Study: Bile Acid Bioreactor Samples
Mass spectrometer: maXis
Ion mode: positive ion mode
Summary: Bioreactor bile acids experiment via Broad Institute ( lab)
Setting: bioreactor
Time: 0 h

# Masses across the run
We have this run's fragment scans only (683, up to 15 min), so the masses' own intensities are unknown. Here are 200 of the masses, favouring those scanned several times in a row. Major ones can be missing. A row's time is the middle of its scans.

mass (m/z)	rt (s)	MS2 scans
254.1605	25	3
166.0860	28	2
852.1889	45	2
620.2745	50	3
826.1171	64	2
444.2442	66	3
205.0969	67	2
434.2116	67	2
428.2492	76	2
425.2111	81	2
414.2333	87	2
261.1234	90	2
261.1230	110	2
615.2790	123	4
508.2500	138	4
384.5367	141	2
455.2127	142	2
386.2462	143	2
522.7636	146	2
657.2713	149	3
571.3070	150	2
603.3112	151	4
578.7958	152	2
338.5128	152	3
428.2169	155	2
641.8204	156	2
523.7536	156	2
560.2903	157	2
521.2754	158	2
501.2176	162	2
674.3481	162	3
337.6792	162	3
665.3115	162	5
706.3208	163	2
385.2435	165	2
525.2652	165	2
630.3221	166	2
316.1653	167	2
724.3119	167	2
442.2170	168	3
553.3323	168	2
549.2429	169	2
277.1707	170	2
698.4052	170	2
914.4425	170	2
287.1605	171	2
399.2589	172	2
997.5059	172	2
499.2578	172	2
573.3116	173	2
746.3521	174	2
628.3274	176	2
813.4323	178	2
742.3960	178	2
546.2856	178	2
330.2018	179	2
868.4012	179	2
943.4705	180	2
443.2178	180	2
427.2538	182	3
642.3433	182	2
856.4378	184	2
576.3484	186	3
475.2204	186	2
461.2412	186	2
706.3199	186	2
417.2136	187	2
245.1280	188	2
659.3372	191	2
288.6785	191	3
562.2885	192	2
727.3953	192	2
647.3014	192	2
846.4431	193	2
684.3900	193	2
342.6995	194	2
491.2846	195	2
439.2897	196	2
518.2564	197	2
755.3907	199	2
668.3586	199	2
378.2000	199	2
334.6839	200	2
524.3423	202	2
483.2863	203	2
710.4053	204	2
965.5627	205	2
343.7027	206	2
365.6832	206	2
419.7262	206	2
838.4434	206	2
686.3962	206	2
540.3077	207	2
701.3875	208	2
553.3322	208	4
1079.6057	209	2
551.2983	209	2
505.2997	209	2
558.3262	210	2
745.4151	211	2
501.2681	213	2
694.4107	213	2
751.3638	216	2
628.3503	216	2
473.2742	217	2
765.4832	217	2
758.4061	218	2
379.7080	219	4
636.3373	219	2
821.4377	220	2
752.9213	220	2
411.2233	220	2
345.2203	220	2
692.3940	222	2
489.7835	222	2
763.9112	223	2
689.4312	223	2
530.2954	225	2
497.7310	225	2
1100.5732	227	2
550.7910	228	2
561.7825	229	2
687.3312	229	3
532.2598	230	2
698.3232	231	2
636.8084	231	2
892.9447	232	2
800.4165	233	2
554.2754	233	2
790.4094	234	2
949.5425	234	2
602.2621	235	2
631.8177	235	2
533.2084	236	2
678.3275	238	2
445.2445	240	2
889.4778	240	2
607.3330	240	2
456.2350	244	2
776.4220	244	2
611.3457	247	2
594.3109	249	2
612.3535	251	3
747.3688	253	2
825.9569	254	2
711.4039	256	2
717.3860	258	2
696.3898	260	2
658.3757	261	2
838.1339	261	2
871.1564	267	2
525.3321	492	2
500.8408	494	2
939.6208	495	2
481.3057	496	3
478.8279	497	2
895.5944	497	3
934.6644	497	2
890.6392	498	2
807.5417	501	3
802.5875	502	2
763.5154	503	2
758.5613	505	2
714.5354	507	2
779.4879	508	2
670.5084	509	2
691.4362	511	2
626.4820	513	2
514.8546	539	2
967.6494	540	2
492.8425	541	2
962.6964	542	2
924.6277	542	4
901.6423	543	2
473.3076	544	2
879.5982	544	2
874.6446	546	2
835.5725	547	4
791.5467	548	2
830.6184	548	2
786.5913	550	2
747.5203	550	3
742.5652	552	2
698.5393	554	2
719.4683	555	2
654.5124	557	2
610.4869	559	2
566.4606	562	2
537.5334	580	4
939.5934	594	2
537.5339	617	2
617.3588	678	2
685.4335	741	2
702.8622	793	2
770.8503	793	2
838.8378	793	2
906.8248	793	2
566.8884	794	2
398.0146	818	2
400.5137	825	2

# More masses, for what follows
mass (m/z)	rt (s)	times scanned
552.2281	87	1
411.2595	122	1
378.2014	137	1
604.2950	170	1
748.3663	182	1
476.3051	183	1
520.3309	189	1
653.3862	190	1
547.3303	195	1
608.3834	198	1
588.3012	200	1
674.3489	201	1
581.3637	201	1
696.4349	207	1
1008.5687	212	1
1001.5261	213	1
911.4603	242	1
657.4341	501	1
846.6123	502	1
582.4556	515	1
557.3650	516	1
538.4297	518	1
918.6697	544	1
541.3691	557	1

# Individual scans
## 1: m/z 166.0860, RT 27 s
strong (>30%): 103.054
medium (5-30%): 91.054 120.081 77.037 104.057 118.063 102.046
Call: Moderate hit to Phenylalanine, NC(Cc1ccccc1)C(=O)O; C9H11NO2 as [M+H]+. The formula is firmer than the structure.
Peak formulas, by exact mass:
m/z 120.081 C8H10N+ (loss of CH2O2)
m/z 118.063 C8H8N+ (loss of CH4O2)
m/z 103.054 C8H7+ (loss of CH5NO2)
m/z 91.054 C7H7+ (loss of C2H5NO2)
m/z 77.037 C6H5+ (loss of C3H7NO2)

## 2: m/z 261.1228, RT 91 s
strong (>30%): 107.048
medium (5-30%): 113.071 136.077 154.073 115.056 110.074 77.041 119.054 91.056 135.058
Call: C14H16N2O3, [M+H]+: cyclo(tyrosyl-prolyl) or an isomer (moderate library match). O=C1C(Cc2ccc(O)cc2)N=C(O)C2CCCN12. (Organic acids and derivatives / Carboxylic acids and derivatives).
Peak formulas, by exact mass:
m/z 136.077 C8H10NO+
m/z 113.071 C5H9N2O+
m/z 107.048 C7H7O+
m/z 91.056 C7H7+

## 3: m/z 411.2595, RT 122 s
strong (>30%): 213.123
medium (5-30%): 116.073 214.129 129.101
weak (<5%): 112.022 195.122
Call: [M+H]+ of C20H34N4O5; probably CC(C)C(N)C(=O)NC(C(=O)N1CCCC1C(=O)N1CCCC1C(=O)O)C(C)C or a near isomer.
Peak formulas, by exact mass:
m/z 213.123 C10H17N2O3+
m/z 129.101 C6H13N2O+
m/z 112.022 CH6NO5+

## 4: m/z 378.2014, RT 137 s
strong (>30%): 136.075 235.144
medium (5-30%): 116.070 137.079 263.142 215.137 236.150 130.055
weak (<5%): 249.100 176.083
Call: [M+H]+ of C19H27N3O5; probably Tyr-Val-Pro, CC(C)C(NC(=O)C(N)Cc1ccc(O)cc1)C(=O)N1CCCC1C(=O)O or a near isomer.
Peak formulas, by exact mass:
m/z 235.144 C13H19N2O2+
m/z 215.137 C10H19N2O3+
m/z 176.083 C9H10N3O+
m/z 136.075 C8H10NO+
m/z 116.070 C5H10NO2+

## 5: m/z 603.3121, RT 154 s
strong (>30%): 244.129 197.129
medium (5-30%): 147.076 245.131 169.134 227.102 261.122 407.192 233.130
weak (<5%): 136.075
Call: [M+H]+ of C29H42N6O8; probably CC(C)C(N)C(=O)N1CCCC1C(=O)NC(Cc1ccc(O)cc1)C(=O)N1CCCC1C(=O)NC(CCC(N)=O)C(=O)O or a near isomer.
Peak formulas, by exact mass:
m/z 261.122 C14H17N2O3+
m/z 244.129 C10H18N3O4+
m/z 197.129 C10H17N2O2+
m/z 169.134 C9H17N2O+
m/z 147.076 C5H11N2O3+
m/z 136.075 C8H10NO+

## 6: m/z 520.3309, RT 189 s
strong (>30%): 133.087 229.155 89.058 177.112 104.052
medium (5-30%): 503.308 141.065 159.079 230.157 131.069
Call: [M+NH4]+ of C22H46O12, probably undecaethylene glycol, OCCOCCOCCOCCOCCOCCOCCOCCOCCOCCOCCO. Likely class: Organooxygen compounds.
Peak formulas, by exact mass:
m/z 503.308 C22H47O12+ (loss of NH3)
m/z 177.112 C8H17O4+ (*CCOCCOCCOCCO)
m/z 159.079 C11H11O+
m/z 133.087 C6H13O3+ (*CCOCCOCCO)
m/z 131.069 C6H11O3+
m/z 89.058 C4H9O2+ (*CCOCCO)
Candidates for C22H46O12 [M+NH4]+, with the chance of each:
0.83 undecaethylene glycol, OCCOCCOCCOCCOCCOCCOCCOCCOCCOCCOCCO
0.08 CCOC(O)COCCOCCOCCOCCOCCOCCOCCOCCOCCO
0.09 other

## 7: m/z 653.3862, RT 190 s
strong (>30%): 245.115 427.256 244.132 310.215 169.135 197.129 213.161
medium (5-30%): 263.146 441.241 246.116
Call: [M+H]+ of C31H52N6O9; a weak lead is CC(C)CC(NC(=O)C(N)C(C)C)C(=O)N1CCCC1C(=O)NC(C(=O)N1CCCC1C(=O)NC(CCC(=O)O)C(=O)O)C(C)C or something close to it.
Peak formulas, by exact mass:
m/z 244.132 C15H18NO2+
m/z 197.129 C10H17N2O2+
Candidates for C31H52N6O9 [M+H]+, with the chance of each:
0.33 CC(C)CC(NC(=O)C(N)C(C)C)C(=O)N1CCCC1C(=O)NC(C(=O)N1CCCC1C(=O)NC(CCC(=O)O)C(=O)O)C(C)C
0.67 other

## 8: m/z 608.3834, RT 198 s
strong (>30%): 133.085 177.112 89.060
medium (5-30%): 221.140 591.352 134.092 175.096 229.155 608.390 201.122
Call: [M+NH4]+ of C26H54O14: HO-PEG13-OH, OCCOCCOCCOCCOCCOCCOCCOCCOCCOCCOCCOCCOCCO. Likely class: Organooxygen compounds.
Peak formulas, by exact mass:
m/z 608.390 C26H58NO14+ precursor
m/z 591.352 C26H55O14+ (loss of NH3)
m/z 221.140 C10H21O5+ (*CCOCCOCCOCCOCCO)
m/z 177.112 C8H17O4+ (*CCOCCOCCOCCO)
m/z 175.096 C8H15O4+
m/z 133.085 C6H13O3+ (*CCOCCOCCO)
m/z 89.060 C4H9O2+ (*CCOCCO)
Candidates for C26H54O14 [M+NH4]+, with the chance of each:
0.91 HO-PEG13-OH, OCCOCCOCCOCCOCCOCCOCCOCCOCCOCCOCCOCCOCCO
0.09 other

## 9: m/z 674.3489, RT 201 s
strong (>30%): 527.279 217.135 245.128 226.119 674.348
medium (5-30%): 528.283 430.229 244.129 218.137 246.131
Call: [M+H]+ of C32H47N7O9; probably CC(C)C(NC(=O)C(CO)NC(=O)C(CCC(N)=O)NC(=O)C1CCCN1C(=O)C1CCCN1C(=O)C(N)Cc1ccccc1)C(=O)O or a near isomer. Likely class: Polypeptides.
Peak formulas, by exact mass:
m/z 674.348 C32H48N7O9+ precursor
m/z 245.128 C14H17N2O2+
m/z 226.119 C10H16N3O3+
m/z 217.135 C13H17N2O+

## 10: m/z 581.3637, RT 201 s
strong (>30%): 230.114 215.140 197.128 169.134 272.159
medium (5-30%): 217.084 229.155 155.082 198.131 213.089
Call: [M+H]+ of C28H48N6O7; a weak lead is CC(C)CC(NC(=O)C(NC(=O)C1CCCN1)C(C)C)C(=O)NCC(=O)N1CCCC1C(=O)NC(C(=O)O)C(C)C or something close to it.
Peak formulas, by exact mass:
m/z 230.114 C9H16N3O4+
m/z 229.155 C11H21N2O3+
m/z 215.140 C10H19N2O3+
m/z 197.128 C10H17N2O2+
m/z 169.134 C9H17N2O+
m/z 155.082 C7H11N2O2+
Candidates for C28H48N6O7 [M+H]+, with the chance of each:
0.41 CC(C)CC(NC(=O)C(NC(=O)C1CCCN1)C(C)C)C(=O)NCC(=O)N1CCCC1C(=O)NC(C(=O)O)C(C)C
0.59 other

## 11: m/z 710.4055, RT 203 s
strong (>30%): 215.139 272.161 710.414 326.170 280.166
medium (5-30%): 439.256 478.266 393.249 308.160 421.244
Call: [M+H]+ of C33H55N7O10; a weak lead is CC(C)CC(NC(=O)C(NC(=O)C1CCCN1C(=O)C(N)CCC(=O)O)C(C)C)C(=O)NCC(=O)N1CCCC1C(=O)NC(C(=O)O)C(C)C or something close to it. Likely class: Polypeptides.
Peak formulas, by exact mass:
m/z 710.414 C33H56N7O10+ precursor
m/z 280.166 C14H22N3O3+
m/z 215.139 C10H19N2O3+

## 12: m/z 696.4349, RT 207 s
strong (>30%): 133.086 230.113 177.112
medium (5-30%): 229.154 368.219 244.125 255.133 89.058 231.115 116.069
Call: [M+NH4]+ of C30H62O16, probably HO-PEG15-OH, OCCOCCOCCOCCOCCOCCOCCOCCOCCOCCOCCOCCOCCOCCOCCO.
Peak formulas, by exact mass:
m/z 177.112 C8H17O4+ (*CCOCCOCCOCCO)
m/z 133.086 C6H13O3+ (*CCOCCOCCO)
m/z 89.058 C4H9O2+ (*CCOCCO)
Candidates for C30H62O16 [M+NH4]+, with the chance of each:
0.79 HO-PEG15-OH, OCCOCCOCCOCCOCCOCCOCCOCCOCCOCCOCCOCCOCCOCCOCCO
0.21 other

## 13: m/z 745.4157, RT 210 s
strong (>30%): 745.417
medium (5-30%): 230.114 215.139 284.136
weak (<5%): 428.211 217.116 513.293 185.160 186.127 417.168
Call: Tentatively HO-PEG16-OH, OCCOCCOCCOCCOCCOCCOCCOCCOCCOCCOCCOCCOCCOCCOCCOCCO (C32H66O17, [M+Na]+). Another ion of the same compound would help confirm this.
Peak formulas, by exact mass:
m/z 745.417 C32H66NaO17+ precursor
m/z 513.293 C23H45O12+

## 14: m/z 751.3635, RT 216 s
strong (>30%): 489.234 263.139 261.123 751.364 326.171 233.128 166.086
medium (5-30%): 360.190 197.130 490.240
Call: [M+H]+ of C38H50N6O10; probably CC(C)C(NC(=O)C1CCCN1C(=O)C(N)Cc1ccc(O)cc1)C(=O)NC(CCC(=O)O)C(=O)N1CCCC1C(=O)NC(Cc1ccccc1)C(=O)O or a near isomer. Likely class: Carboxylic acids and derivatives.
Peak formulas, by exact mass:
m/z 751.364 C38H51N6O10+ precursor
m/z 263.139 C14H19N2O3+
m/z 261.123 C14H17N2O3+
m/z 233.128 C13H17N2O2+
m/z 197.130 C10H17N2O2+
m/z 166.086 C9H12NO2+

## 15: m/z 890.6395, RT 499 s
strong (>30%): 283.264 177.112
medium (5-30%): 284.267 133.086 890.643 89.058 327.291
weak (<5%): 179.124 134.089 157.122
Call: [M+NH4]+ of C44H88O16; probably CCCCCCCCCCCCCCCC(=O)OCCOCCOCCOCCOCCOCCOCCOCCOCCOCCOCCOCCOCCOCCO or a near isomer.
Peak formulas, by exact mass:
m/z 890.643 C44H92NO16+ precursor
m/z 327.291 C20H39O3+
m/z 283.264 C18H35O2+
m/z 177.112 C8H17O4+
m/z 157.122 C9H17O2+
m/z 133.086 C6H13O3+
m/z 89.058 C4H9O2+

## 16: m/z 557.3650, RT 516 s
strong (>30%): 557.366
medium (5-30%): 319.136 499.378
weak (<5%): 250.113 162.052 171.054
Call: [M+Na]+ of C28H54O9; a weak lead is CCCCCCCCCCCCCCCC(=O)OCCOCCOCCOCCOCCOCC(=O)O or something close to it. This scan alone may not settle the call.

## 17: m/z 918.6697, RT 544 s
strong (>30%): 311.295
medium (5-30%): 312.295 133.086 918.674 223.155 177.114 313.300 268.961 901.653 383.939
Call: [M+NH4]+ of C46H92O16; a weak lead is CCCCCCCCCCCCCCCCCC(=O)OCCOCCOCCOCCOCCOCCOCCOCCOCCOCCOCCOCCOCCOCCO or something close to it.
Peak formulas, by exact mass:
m/z 918.674 C46H96NO16+ precursor
m/z 901.653 C46H93O16+ (loss of NH3)
m/z 311.295 C20H39O2+
m/z 223.155 C10H23O5+
m/z 177.114 C8H17O4+
m/z 133.086 C6H13O3+

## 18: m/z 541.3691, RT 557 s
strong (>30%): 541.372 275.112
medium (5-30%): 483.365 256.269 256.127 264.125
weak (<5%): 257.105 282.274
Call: [M+Na]+ of C28H54O8; probably CCCCCCCCCCCCCCCCCC(=O)OCCOCCOCCOCCOCC(=O)O or a near isomer.

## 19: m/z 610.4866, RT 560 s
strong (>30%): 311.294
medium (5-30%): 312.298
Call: [M+NH4]+ of C32H64O9; a weak lead is CCCCCCCCCCCCCCCCCC(=O)OCCOCCOCCOCCOCCOCCOCCO or something close to it. Likely class: Fatty Acyls.
Peak formulas, by exact mass:
m/z 311.294 C20H39O2+

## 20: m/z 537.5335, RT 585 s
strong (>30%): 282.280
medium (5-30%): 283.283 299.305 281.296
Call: [M+H]+ of C34H68N2O2; a weak lead is N-[2-(hexadecanoylamino)ethyl]hexadecanamide, CCCCCCCCCCCCCCCC(=O)NCCNC(=O)CCCCCCCCCCCCCCC or something close to it. Likely class: Fatty Acyls.
Peak formulas, by exact mass:
m/z 299.305 C18H39N2O+
m/z 282.280 C18H36NO+
m/z 281.296 C18H37N2+

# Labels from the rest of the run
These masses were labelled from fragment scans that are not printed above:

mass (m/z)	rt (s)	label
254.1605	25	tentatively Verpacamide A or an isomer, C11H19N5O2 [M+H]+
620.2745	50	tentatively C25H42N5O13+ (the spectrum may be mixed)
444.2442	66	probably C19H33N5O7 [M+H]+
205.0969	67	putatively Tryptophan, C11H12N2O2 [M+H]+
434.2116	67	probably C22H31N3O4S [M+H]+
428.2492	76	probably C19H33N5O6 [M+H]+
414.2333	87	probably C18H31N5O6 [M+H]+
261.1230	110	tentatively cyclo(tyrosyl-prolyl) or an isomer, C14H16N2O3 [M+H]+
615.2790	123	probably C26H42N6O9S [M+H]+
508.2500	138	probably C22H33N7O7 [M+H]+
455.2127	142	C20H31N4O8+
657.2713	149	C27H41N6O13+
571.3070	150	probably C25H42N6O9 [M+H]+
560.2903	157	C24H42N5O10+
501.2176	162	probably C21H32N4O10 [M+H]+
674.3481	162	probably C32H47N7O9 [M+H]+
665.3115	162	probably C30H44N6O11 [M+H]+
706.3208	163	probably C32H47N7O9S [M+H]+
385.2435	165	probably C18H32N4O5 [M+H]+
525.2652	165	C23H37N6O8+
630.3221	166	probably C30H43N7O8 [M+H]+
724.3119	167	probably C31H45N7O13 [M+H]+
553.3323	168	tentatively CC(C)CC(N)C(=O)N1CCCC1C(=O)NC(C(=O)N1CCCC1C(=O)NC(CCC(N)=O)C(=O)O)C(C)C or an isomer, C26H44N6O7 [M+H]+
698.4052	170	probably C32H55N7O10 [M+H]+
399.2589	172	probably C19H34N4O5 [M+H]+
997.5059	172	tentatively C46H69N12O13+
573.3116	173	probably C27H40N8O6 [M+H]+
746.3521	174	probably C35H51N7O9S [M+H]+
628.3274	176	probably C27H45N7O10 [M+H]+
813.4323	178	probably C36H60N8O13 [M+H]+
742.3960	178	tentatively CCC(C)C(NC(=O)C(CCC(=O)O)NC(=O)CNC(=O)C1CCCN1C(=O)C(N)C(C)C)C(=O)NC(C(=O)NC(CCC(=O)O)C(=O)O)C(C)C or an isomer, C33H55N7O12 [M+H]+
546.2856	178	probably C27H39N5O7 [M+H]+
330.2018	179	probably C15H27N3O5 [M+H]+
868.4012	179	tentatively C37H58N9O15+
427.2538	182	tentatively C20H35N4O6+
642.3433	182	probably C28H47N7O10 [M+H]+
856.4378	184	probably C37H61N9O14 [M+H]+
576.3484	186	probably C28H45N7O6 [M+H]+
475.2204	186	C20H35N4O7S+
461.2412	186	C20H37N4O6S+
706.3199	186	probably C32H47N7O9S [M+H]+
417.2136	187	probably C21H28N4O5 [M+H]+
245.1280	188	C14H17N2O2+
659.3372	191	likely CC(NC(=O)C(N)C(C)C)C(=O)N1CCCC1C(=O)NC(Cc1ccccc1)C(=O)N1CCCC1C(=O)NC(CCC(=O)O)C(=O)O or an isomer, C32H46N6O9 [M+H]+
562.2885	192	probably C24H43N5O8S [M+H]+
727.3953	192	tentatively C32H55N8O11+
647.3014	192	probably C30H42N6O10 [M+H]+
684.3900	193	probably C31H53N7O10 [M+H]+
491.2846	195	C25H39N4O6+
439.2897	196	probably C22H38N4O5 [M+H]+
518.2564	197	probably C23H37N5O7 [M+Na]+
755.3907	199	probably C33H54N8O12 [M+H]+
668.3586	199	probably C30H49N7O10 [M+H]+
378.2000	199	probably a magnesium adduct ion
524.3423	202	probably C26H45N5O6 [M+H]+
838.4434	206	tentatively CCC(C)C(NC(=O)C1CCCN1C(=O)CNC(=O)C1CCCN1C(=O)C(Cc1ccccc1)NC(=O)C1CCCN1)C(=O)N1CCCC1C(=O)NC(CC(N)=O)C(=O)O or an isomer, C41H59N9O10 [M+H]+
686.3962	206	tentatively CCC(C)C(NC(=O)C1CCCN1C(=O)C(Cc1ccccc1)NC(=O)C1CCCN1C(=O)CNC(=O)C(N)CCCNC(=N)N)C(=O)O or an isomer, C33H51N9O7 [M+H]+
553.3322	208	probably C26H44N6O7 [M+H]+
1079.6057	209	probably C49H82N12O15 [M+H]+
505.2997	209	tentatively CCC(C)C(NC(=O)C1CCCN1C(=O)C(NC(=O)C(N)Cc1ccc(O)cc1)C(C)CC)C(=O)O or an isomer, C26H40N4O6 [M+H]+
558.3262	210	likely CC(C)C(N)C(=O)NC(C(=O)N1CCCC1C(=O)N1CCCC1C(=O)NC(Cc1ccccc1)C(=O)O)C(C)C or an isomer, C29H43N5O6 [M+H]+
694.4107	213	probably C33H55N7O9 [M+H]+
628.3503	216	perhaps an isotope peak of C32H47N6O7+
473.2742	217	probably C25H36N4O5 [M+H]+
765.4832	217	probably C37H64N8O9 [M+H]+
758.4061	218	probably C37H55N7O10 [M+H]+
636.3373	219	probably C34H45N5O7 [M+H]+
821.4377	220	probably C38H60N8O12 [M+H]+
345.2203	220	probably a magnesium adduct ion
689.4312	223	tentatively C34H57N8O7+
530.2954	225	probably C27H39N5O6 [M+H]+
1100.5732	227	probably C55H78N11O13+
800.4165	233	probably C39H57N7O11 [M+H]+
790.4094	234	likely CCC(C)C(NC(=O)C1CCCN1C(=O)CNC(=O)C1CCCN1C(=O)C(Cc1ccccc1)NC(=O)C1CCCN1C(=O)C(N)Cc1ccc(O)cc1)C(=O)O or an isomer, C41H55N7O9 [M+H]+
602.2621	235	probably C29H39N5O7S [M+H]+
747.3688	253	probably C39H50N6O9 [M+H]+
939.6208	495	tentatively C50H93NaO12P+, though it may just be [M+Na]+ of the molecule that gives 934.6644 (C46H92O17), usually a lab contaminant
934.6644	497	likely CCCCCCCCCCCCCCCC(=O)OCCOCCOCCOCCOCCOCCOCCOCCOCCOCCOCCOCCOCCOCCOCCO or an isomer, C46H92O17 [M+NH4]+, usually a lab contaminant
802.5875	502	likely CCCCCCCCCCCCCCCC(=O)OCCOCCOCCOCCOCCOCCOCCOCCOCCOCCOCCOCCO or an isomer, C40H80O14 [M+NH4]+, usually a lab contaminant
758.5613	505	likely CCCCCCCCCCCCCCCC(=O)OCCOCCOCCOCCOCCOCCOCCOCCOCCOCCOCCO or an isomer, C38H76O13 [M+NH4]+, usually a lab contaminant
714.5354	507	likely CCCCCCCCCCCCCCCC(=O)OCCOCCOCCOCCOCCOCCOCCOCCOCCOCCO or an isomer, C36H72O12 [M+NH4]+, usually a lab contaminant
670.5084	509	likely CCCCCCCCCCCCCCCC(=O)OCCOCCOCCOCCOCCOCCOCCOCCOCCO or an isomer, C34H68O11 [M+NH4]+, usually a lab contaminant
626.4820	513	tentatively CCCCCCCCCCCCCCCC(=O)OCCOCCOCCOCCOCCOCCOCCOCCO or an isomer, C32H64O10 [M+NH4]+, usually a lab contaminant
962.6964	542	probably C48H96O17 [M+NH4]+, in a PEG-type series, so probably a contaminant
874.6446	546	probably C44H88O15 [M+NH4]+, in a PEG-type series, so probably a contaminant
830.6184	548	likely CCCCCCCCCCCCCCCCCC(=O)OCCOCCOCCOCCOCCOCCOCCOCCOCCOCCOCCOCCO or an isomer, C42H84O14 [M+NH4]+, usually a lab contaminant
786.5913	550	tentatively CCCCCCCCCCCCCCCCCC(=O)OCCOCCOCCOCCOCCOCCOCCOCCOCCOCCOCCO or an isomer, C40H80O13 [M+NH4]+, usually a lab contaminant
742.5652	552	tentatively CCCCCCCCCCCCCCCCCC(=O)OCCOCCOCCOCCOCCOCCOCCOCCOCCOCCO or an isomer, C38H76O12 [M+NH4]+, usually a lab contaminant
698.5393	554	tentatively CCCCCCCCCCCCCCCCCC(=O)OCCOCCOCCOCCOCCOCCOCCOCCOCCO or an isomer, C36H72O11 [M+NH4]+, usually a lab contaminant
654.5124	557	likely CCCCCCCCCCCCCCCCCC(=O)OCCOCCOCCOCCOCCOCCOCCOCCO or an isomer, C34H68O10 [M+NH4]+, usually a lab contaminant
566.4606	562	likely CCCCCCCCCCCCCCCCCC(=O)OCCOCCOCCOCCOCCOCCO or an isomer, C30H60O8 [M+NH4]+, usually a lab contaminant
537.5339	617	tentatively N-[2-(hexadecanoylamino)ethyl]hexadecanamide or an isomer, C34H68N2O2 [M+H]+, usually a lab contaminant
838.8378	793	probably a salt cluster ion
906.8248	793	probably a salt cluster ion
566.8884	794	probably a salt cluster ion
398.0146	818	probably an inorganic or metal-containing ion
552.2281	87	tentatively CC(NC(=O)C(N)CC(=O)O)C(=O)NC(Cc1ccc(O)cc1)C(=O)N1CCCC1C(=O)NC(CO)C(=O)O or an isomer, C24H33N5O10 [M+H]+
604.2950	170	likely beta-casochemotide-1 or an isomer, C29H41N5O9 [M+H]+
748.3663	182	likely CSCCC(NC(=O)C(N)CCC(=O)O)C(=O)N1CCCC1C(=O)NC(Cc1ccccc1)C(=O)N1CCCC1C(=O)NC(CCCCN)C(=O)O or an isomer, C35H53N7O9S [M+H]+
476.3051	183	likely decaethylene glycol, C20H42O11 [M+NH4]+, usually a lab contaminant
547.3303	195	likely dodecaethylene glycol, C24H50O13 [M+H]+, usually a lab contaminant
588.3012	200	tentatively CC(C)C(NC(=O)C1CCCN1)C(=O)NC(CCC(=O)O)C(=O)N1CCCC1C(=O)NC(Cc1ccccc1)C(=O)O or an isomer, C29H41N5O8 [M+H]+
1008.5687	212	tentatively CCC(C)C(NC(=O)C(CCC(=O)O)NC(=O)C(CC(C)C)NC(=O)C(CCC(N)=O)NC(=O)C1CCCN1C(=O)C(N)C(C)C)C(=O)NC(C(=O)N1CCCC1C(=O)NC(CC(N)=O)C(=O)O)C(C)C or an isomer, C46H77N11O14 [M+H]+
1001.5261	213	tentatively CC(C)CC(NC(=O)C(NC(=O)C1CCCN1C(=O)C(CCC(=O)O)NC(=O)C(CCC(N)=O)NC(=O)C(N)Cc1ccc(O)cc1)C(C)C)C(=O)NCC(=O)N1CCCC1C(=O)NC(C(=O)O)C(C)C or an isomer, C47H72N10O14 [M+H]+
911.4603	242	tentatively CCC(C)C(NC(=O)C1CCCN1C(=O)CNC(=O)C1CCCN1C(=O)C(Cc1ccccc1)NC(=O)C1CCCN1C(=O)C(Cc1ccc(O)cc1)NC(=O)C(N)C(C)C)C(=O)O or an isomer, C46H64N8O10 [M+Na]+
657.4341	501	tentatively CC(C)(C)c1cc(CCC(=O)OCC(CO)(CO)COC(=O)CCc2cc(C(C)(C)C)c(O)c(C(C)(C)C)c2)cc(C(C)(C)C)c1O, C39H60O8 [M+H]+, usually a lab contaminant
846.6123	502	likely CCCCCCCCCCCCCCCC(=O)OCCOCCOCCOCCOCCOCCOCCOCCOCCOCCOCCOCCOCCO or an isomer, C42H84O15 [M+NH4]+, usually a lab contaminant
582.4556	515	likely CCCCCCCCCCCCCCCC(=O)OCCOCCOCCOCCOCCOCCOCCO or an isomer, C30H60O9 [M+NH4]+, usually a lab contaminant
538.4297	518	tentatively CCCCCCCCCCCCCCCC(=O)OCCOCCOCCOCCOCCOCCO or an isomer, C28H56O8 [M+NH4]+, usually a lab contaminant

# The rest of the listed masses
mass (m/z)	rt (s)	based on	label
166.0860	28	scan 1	tentatively Phenylalanine or an isomer, C9H11NO2 [M+H]+
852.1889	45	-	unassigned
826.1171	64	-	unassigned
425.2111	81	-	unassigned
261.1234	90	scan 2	tentatively cyclo(tyrosyl-prolyl) or an isomer, C14H16N2O3 [M+H]+
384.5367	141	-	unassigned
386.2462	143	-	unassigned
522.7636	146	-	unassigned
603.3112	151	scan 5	likely CC(C)C(N)C(=O)N1CCCC1C(=O)NC(Cc1ccc(O)cc1)C(=O)N1CCCC1C(=O)NC(CCC(N)=O)C(=O)O or an isomer, C29H42N6O8 [M+H]+
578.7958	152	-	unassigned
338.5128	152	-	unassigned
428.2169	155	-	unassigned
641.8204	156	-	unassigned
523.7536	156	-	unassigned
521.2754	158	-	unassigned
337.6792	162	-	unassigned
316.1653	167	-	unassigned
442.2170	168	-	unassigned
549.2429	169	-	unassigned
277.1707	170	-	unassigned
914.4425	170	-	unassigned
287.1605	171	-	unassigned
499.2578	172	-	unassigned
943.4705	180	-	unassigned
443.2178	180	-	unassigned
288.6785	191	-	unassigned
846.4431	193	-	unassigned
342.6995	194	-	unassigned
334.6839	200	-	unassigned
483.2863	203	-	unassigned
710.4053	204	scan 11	tentatively CC(C)CC(NC(=O)C(NC(=O)C1CCCN1C(=O)C(N)CCC(=O)O)C(C)C)C(=O)NCC(=O)N1CCCC1C(=O)NC(C(=O)O)C(C)C or an isomer, C33H55N7O10 [M+H]+
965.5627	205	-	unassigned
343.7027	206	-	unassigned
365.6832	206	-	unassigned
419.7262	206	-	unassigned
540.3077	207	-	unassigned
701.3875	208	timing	probably [M+Na]+ of the molecule that gives 696.4349 (likely HO-PEG15-OH), usually a lab contaminant
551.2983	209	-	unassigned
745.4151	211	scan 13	tentatively HO-PEG16-OH, C32H66O17 [M+Na]+, usually a lab contaminant
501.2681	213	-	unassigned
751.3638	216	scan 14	likely CC(C)C(NC(=O)C1CCCN1C(=O)C(N)Cc1ccc(O)cc1)C(=O)NC(CCC(=O)O)C(=O)N1CCCC1C(=O)NC(Cc1ccccc1)C(=O)O or an isomer, C38H50N6O10 [M+H]+
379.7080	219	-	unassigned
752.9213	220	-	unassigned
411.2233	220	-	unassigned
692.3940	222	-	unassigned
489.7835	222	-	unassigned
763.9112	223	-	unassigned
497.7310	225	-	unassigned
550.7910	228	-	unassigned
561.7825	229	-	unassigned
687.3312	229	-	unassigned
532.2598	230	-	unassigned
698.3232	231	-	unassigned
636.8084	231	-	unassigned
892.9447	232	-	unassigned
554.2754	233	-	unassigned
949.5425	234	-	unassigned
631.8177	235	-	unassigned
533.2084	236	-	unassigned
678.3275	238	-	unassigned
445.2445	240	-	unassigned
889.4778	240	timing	probably [M+H]+ of the molecule that gives 911.4603 (C46H64N8O10)
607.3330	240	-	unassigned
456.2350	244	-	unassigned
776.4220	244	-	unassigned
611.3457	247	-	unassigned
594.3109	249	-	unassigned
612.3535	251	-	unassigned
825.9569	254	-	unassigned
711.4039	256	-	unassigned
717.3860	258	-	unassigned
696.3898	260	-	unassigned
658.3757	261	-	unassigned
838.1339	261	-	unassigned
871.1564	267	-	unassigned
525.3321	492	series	likely a PEG-type polymer or detergent, one of a series with steps of C2H4O
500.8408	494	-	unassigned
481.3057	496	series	likely a PEG-type polymer or detergent, one of a series with steps of C2H4O
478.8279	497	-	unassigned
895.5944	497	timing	probably [M+Na]+ of the molecule that gives 890.6392 (C44H88O16), usually a lab contaminant
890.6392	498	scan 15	likely CCCCCCCCCCCCCCCC(=O)OCCOCCOCCOCCOCCOCCOCCOCCOCCOCCOCCOCCOCCOCCO or an isomer, C44H88O16 [M+NH4]+, usually a lab contaminant
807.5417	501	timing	probably [M+Na]+ of the molecule that gives 802.5875 (C40H80O14), usually a lab contaminant
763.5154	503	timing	probably [M+Na]+ of the molecule that gives 758.5613 (C38H76O13), usually a lab contaminant
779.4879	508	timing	probably [M+K]+ of the molecule that gives 758.5613 (C38H76O13), usually a lab contaminant
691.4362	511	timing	probably [M+K]+ of the molecule that gives 670.5084 (C34H68O11), usually a lab contaminant
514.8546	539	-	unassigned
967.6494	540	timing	probably [M+Na]+ of the molecule that gives 962.6964 (C48H96O17), in a PEG-type series, so probably a contaminant
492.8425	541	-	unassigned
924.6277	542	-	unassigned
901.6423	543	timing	probably [M+H]+ of the molecule that gives 918.6697 (C46H92O16), usually a lab contaminant
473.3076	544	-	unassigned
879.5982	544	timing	probably [M+Na]+ of the molecule that gives 874.6446 (C44H88O15), in a PEG-type series, so probably a contaminant
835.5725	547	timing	probably [M+Na]+ of the molecule that gives 830.6184 (C42H84O14), usually a lab contaminant
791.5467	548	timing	probably [M+Na]+ of the molecule that gives 786.5913 (C40H80O13), usually a lab contaminant
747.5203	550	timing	probably [M+Na]+ of the molecule that gives 742.5652 (C38H76O12), usually a lab contaminant
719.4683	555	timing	probably [M+K]+ of the molecule that gives 698.5393 (C36H72O11), usually a lab contaminant
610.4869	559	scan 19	tentatively CCCCCCCCCCCCCCCCCC(=O)OCCOCCOCCOCCOCCOCCOCCO or an isomer, C32H64O9 [M+NH4]+, usually a lab contaminant
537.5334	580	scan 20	tentatively N-[2-(hexadecanoylamino)ethyl]hexadecanamide or an isomer, C34H68N2O2 [M+H]+, usually a lab contaminant
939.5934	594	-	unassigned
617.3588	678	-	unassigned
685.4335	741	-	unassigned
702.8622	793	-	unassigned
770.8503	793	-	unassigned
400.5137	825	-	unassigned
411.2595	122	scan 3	likely CC(C)C(N)C(=O)NC(C(=O)N1CCCC1C(=O)N1CCCC1C(=O)O)C(C)C or an isomer, C20H34N4O5 [M+H]+
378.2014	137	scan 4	likely Tyr-Val-Pro or an isomer, C19H27N3O5 [M+H]+
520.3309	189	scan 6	likely undecaethylene glycol, C22H46O12 [M+NH4]+, usually a lab contaminant
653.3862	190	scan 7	tentatively CC(C)CC(NC(=O)C(N)C(C)C)C(=O)N1CCCC1C(=O)NC(C(=O)N1CCCC1C(=O)NC(CCC(=O)O)C(=O)O)C(C)C or an isomer, C31H52N6O9 [M+H]+
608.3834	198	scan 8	HO-PEG13-OH, C26H54O14 [M+NH4]+, usually a lab contaminant
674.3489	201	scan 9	likely CC(C)C(NC(=O)C(CO)NC(=O)C(CCC(N)=O)NC(=O)C1CCCN1C(=O)C1CCCN1C(=O)C(N)Cc1ccccc1)C(=O)O or an isomer, C32H47N7O9 [M+H]+
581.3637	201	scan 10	tentatively CC(C)CC(NC(=O)C(NC(=O)C1CCCN1)C(C)C)C(=O)NCC(=O)N1CCCC1C(=O)NC(C(=O)O)C(C)C or an isomer, C28H48N6O7 [M+H]+
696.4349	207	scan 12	likely HO-PEG15-OH, C30H62O16 [M+NH4]+, usually a lab contaminant
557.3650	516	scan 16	tentatively CCCCCCCCCCCCCCCC(=O)OCCOCCOCCOCCOCCOCC(=O)O or an isomer, C28H54O9 [M+Na]+, usually a lab contaminant
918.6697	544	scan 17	tentatively CCCCCCCCCCCCCCCCCC(=O)OCCOCCOCCOCCOCCOCCOCCOCCOCCOCCOCCOCCOCCOCCO or an isomer, C46H92O16 [M+NH4]+, usually a lab contaminant
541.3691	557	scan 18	likely CCCCCCCCCCCCCCCCCC(=O)OCCOCCOCCOCCOCC(=O)O or an isomer, C28H54O8 [M+Na]+, usually a lab contaminant

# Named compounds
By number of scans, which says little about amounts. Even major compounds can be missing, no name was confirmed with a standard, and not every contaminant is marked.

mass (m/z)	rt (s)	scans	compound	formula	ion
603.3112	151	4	likely CC(C)C(N)C(=O)N1CCCC1C(=O)NC(Cc1ccc(O)cc1)C(=O)N1CCCC1C(=O)NC(CCC(N)=O)C(=O)O or an isomer	C29H42N6O8	[M+H]+
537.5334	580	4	tentatively N-[2-(hexadecanoylamino)ethyl]hexadecanamide or an isomer, usually a lab contaminant	C34H68N2O2	[M+H]+
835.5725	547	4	likely CCCCCCCCCCCCCCCCCC(=O)OCCOCCOCCOCCOCCOCCOCCOCCOCCOCCOCCOCCO or an isomer, usually a lab contaminant	C42H84O14	probably [M+Na]+
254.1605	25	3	tentatively Verpacamide A or an isomer	C11H19N5O2	[M+H]+
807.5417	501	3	likely CCCCCCCCCCCCCCCC(=O)OCCOCCOCCOCCOCCOCCOCCOCCOCCOCCOCCOCCO or an isomer, usually a lab contaminant	C40H80O14	probably [M+Na]+
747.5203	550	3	tentatively CCCCCCCCCCCCCCCCCC(=O)OCCOCCOCCOCCOCCOCCOCCOCCOCCOCCO or an isomer, usually a lab contaminant	C38H76O12	probably [M+Na]+
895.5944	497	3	likely CCCCCCCCCCCCCCCC(=O)OCCOCCOCCOCCOCCOCCOCCOCCOCCOCCOCCOCCOCCOCCO or an isomer, usually a lab contaminant	C44H88O16	probably [M+Na]+
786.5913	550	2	tentatively CCCCCCCCCCCCCCCCCC(=O)OCCOCCOCCOCCOCCOCCOCCOCCOCCOCCOCCO or an isomer, usually a lab contaminant	C40H80O13	[M+NH4]+
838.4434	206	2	tentatively CCC(C)C(NC(=O)C1CCCN1C(=O)CNC(=O)C1CCCN1C(=O)C(Cc1ccccc1)NC(=O)C1CCCN1)C(=O)N1CCCC1C(=O)NC(CC(N)=O)C(=O)O or an isomer	C41H59N9O10	[M+H]+
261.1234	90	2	tentatively cyclo(tyrosyl-prolyl) or an isomer	C14H16N2O3	[M+H]+
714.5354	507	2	likely CCCCCCCCCCCCCCCC(=O)OCCOCCOCCOCCOCCOCCOCCOCCOCCOCCO or an isomer, usually a lab contaminant	C36H72O12	[M+NH4]+
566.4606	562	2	likely CCCCCCCCCCCCCCCCCC(=O)OCCOCCOCCOCCOCCOCCO or an isomer, usually a lab contaminant	C30H60O8	[M+NH4]+
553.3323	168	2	tentatively CC(C)CC(N)C(=O)N1CCCC1C(=O)NC(C(=O)N1CCCC1C(=O)NC(CCC(N)=O)C(=O)O)C(C)C or an isomer	C26H44N6O7	[M+H]+
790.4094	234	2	likely CCC(C)C(NC(=O)C1CCCN1C(=O)CNC(=O)C1CCCN1C(=O)C(Cc1ccccc1)NC(=O)C1CCCN1C(=O)C(N)Cc1ccc(O)cc1)C(=O)O or an isomer	C41H55N7O9	[M+H]+
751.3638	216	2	likely CC(C)C(NC(=O)C1CCCN1C(=O)C(N)Cc1ccc(O)cc1)C(=O)NC(CCC(=O)O)C(=O)N1CCCC1C(=O)NC(Cc1ccccc1)C(=O)O or an isomer	C38H50N6O10	[M+H]+
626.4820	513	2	tentatively CCCCCCCCCCCCCCCC(=O)OCCOCCOCCOCCOCCOCCOCCOCCO or an isomer, usually a lab contaminant	C32H64O10	[M+NH4]+
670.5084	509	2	likely CCCCCCCCCCCCCCCC(=O)OCCOCCOCCOCCOCCOCCOCCOCCOCCO or an isomer, usually a lab contaminant	C34H68O11	[M+NH4]+
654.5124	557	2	likely CCCCCCCCCCCCCCCCCC(=O)OCCOCCOCCOCCOCCOCCOCCOCCO or an isomer, usually a lab contaminant	C34H68O10	[M+NH4]+
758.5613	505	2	likely CCCCCCCCCCCCCCCC(=O)OCCOCCOCCOCCOCCOCCOCCOCCOCCOCCOCCO or an isomer, usually a lab contaminant	C38H76O13	[M+NH4]+
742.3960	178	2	tentatively CCC(C)C(NC(=O)C(CCC(=O)O)NC(=O)CNC(=O)C1CCCN1C(=O)C(N)C(C)C)C(=O)NC(C(=O)NC(CCC(=O)O)C(=O)O)C(C)C or an isomer	C33H55N7O12	[M+H]+
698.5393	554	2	tentatively CCCCCCCCCCCCCCCCCC(=O)OCCOCCOCCOCCOCCOCCOCCOCCOCCO or an isomer, usually a lab contaminant	C36H72O11	[M+NH4]+
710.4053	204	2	tentatively CC(C)CC(NC(=O)C(NC(=O)C1CCCN1C(=O)C(N)CCC(=O)O)C(C)C)C(=O)NCC(=O)N1CCCC1C(=O)NC(C(=O)O)C(C)C or an isomer	C33H55N7O10	[M+H]+
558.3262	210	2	likely CC(C)C(N)C(=O)NC(C(=O)N1CCCC1C(=O)N1CCCC1C(=O)NC(Cc1ccccc1)C(=O)O)C(C)C or an isomer	C29H43N5O6	[M+H]+
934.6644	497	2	likely CCCCCCCCCCCCCCCC(=O)OCCOCCOCCOCCOCCOCCOCCOCCOCCOCCOCCOCCOCCOCCOCCO or an isomer, usually a lab contaminant	C46H92O17	[M+NH4]+
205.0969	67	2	putatively Tryptophan	C11H12N2O2	[M+H]+
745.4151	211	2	tentatively HO-PEG16-OH, usually a lab contaminant	C32H66O17	[M+Na]+
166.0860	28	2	tentatively Phenylalanine or an isomer	C9H11NO2	[M+H]+
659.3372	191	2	likely CC(NC(=O)C(N)C(C)C)C(=O)N1CCCC1C(=O)NC(Cc1ccccc1)C(=O)N1CCCC1C(=O)NC(CCC(=O)O)C(=O)O or an isomer	C32H46N6O9	[M+H]+
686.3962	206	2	tentatively CCC(C)C(NC(=O)C1CCCN1C(=O)C(Cc1ccccc1)NC(=O)C1CCCN1C(=O)CNC(=O)C(N)CCCNC(=N)N)C(=O)O or an isomer	C33H51N9O7	[M+H]+
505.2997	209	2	tentatively CCC(C)C(NC(=O)C1CCCN1C(=O)C(NC(=O)C(N)Cc1ccc(O)cc1)C(C)CC)C(=O)O or an isomer	C26H40N4O6	[M+H]+
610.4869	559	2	tentatively CCCCCCCCCCCCCCCCCC(=O)OCCOCCOCCOCCOCCOCCOCCO or an isomer, usually a lab contaminant	C32H64O9	[M+NH4]+
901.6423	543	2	tentatively CCCCCCCCCCCCCCCCCC(=O)OCCOCCOCCOCCOCCOCCOCCOCCOCCOCCOCCOCCOCCOCCO or an isomer, usually a lab contaminant	C46H92O16	probably [M+H]+
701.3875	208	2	likely HO-PEG15-OH, usually a lab contaminant	C30H62O16	probably [M+Na]+
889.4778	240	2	tentatively CCC(C)C(NC(=O)C1CCCN1C(=O)CNC(=O)C1CCCN1C(=O)C(Cc1ccccc1)NC(=O)C1CCCN1C(=O)C(Cc1ccc(O)cc1)NC(=O)C(N)C(C)C)C(=O)O or an isomer	C46H64N8O10	probably [M+H]+
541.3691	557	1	likely CCCCCCCCCCCCCCCCCC(=O)OCCOCCOCCOCCOCC(=O)O or an isomer, usually a lab contaminant	C28H54O8	[M+Na]+
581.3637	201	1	tentatively CC(C)CC(NC(=O)C(NC(=O)C1CCCN1)C(C)C)C(=O)NCC(=O)N1CCCC1C(=O)NC(C(=O)O)C(C)C or an isomer	C28H48N6O7	[M+H]+
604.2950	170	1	likely beta-casochemotide-1 or an isomer	C29H41N5O9	[M+H]+
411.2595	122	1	likely CC(C)C(N)C(=O)NC(C(=O)N1CCCC1C(=O)N1CCCC1C(=O)O)C(C)C or an isomer	C20H34N4O5	[M+H]+
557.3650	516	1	tentatively CCCCCCCCCCCCCCCC(=O)OCCOCCOCCOCCOCCOCC(=O)O or an isomer, usually a lab contaminant	C28H54O9	[M+Na]+
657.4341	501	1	tentatively CC(C)(C)c1cc(CCC(=O)OCC(CO)(CO)COC(=O)CCc2cc(C(C)(C)C)c(O)c(C(C)(C)C)c2)cc(C(C)(C)C)c1O, usually a lab contaminant	C39H60O8	[M+H]+
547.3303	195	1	likely dodecaethylene glycol, usually a lab contaminant	C24H50O13	[M+H]+
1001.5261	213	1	tentatively CC(C)CC(NC(=O)C(NC(=O)C1CCCN1C(=O)C(CCC(=O)O)NC(=O)C(CCC(N)=O)NC(=O)C(N)Cc1ccc(O)cc1)C(C)C)C(=O)NCC(=O)N1CCCC1C(=O)NC(C(=O)O)C(C)C or an isomer	C47H72N10O14	[M+H]+
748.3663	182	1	likely CSCCC(NC(=O)C(N)CCC(=O)O)C(=O)N1CCCC1C(=O)NC(Cc1ccccc1)C(=O)N1CCCC1C(=O)NC(CCCCN)C(=O)O or an isomer	C35H53N7O9S	[M+H]+
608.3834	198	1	HO-PEG13-OH, usually a lab contaminant	C26H54O14	[M+NH4]+
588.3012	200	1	tentatively CC(C)C(NC(=O)C1CCCN1)C(=O)NC(CCC(=O)O)C(=O)N1CCCC1C(=O)NC(Cc1ccccc1)C(=O)O or an isomer	C29H41N5O8	[M+H]+
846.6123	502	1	likely CCCCCCCCCCCCCCCC(=O)OCCOCCOCCOCCOCCOCCOCCOCCOCCOCCOCCOCCOCCO or an isomer, usually a lab contaminant	C42H84O15	[M+NH4]+
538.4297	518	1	tentatively CCCCCCCCCCCCCCCC(=O)OCCOCCOCCOCCOCCOCCO or an isomer, usually a lab contaminant	C28H56O8	[M+NH4]+
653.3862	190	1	tentatively CC(C)CC(NC(=O)C(N)C(C)C)C(=O)N1CCCC1C(=O)NC(C(=O)N1CCCC1C(=O)NC(CCC(=O)O)C(=O)O)C(C)C or an isomer	C31H52N6O9	[M+H]+
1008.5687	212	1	tentatively CCC(C)C(NC(=O)C(CCC(=O)O)NC(=O)C(CC(C)C)NC(=O)C(CCC(N)=O)NC(=O)C1CCCN1C(=O)C(N)C(C)C)C(=O)NC(C(=O)N1CCCC1C(=O)NC(CC(N)=O)C(=O)O)C(C)C or an isomer	C46H77N11O14	[M+H]+
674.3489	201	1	likely CC(C)C(NC(=O)C(CO)NC(=O)C(CCC(N)=O)NC(=O)C1CCCN1C(=O)C1CCCN1C(=O)C(N)Cc1ccccc1)C(=O)O or an isomer	C32H47N7O9	[M+H]+
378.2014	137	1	likely Tyr-Val-Pro or an isomer	C19H27N3O5	[M+H]+
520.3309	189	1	likely undecaethylene glycol, usually a lab contaminant	C22H46O12	[M+NH4]+
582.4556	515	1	likely CCCCCCCCCCCCCCCC(=O)OCCOCCOCCOCCOCCOCCOCCO or an isomer, usually a lab contaminant	C30H60O9	[M+NH4]+
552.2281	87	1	tentatively CC(NC(=O)C(N)CC(=O)O)C(=O)NC(Cc1ccc(O)cc1)C(=O)N1CCCC1C(=O)NC(CO)C(=O)O or an isomer	C24H33N5O10	[M+H]+
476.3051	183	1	likely decaethylene glycol, usually a lab contaminant	C20H42O11	[M+NH4]+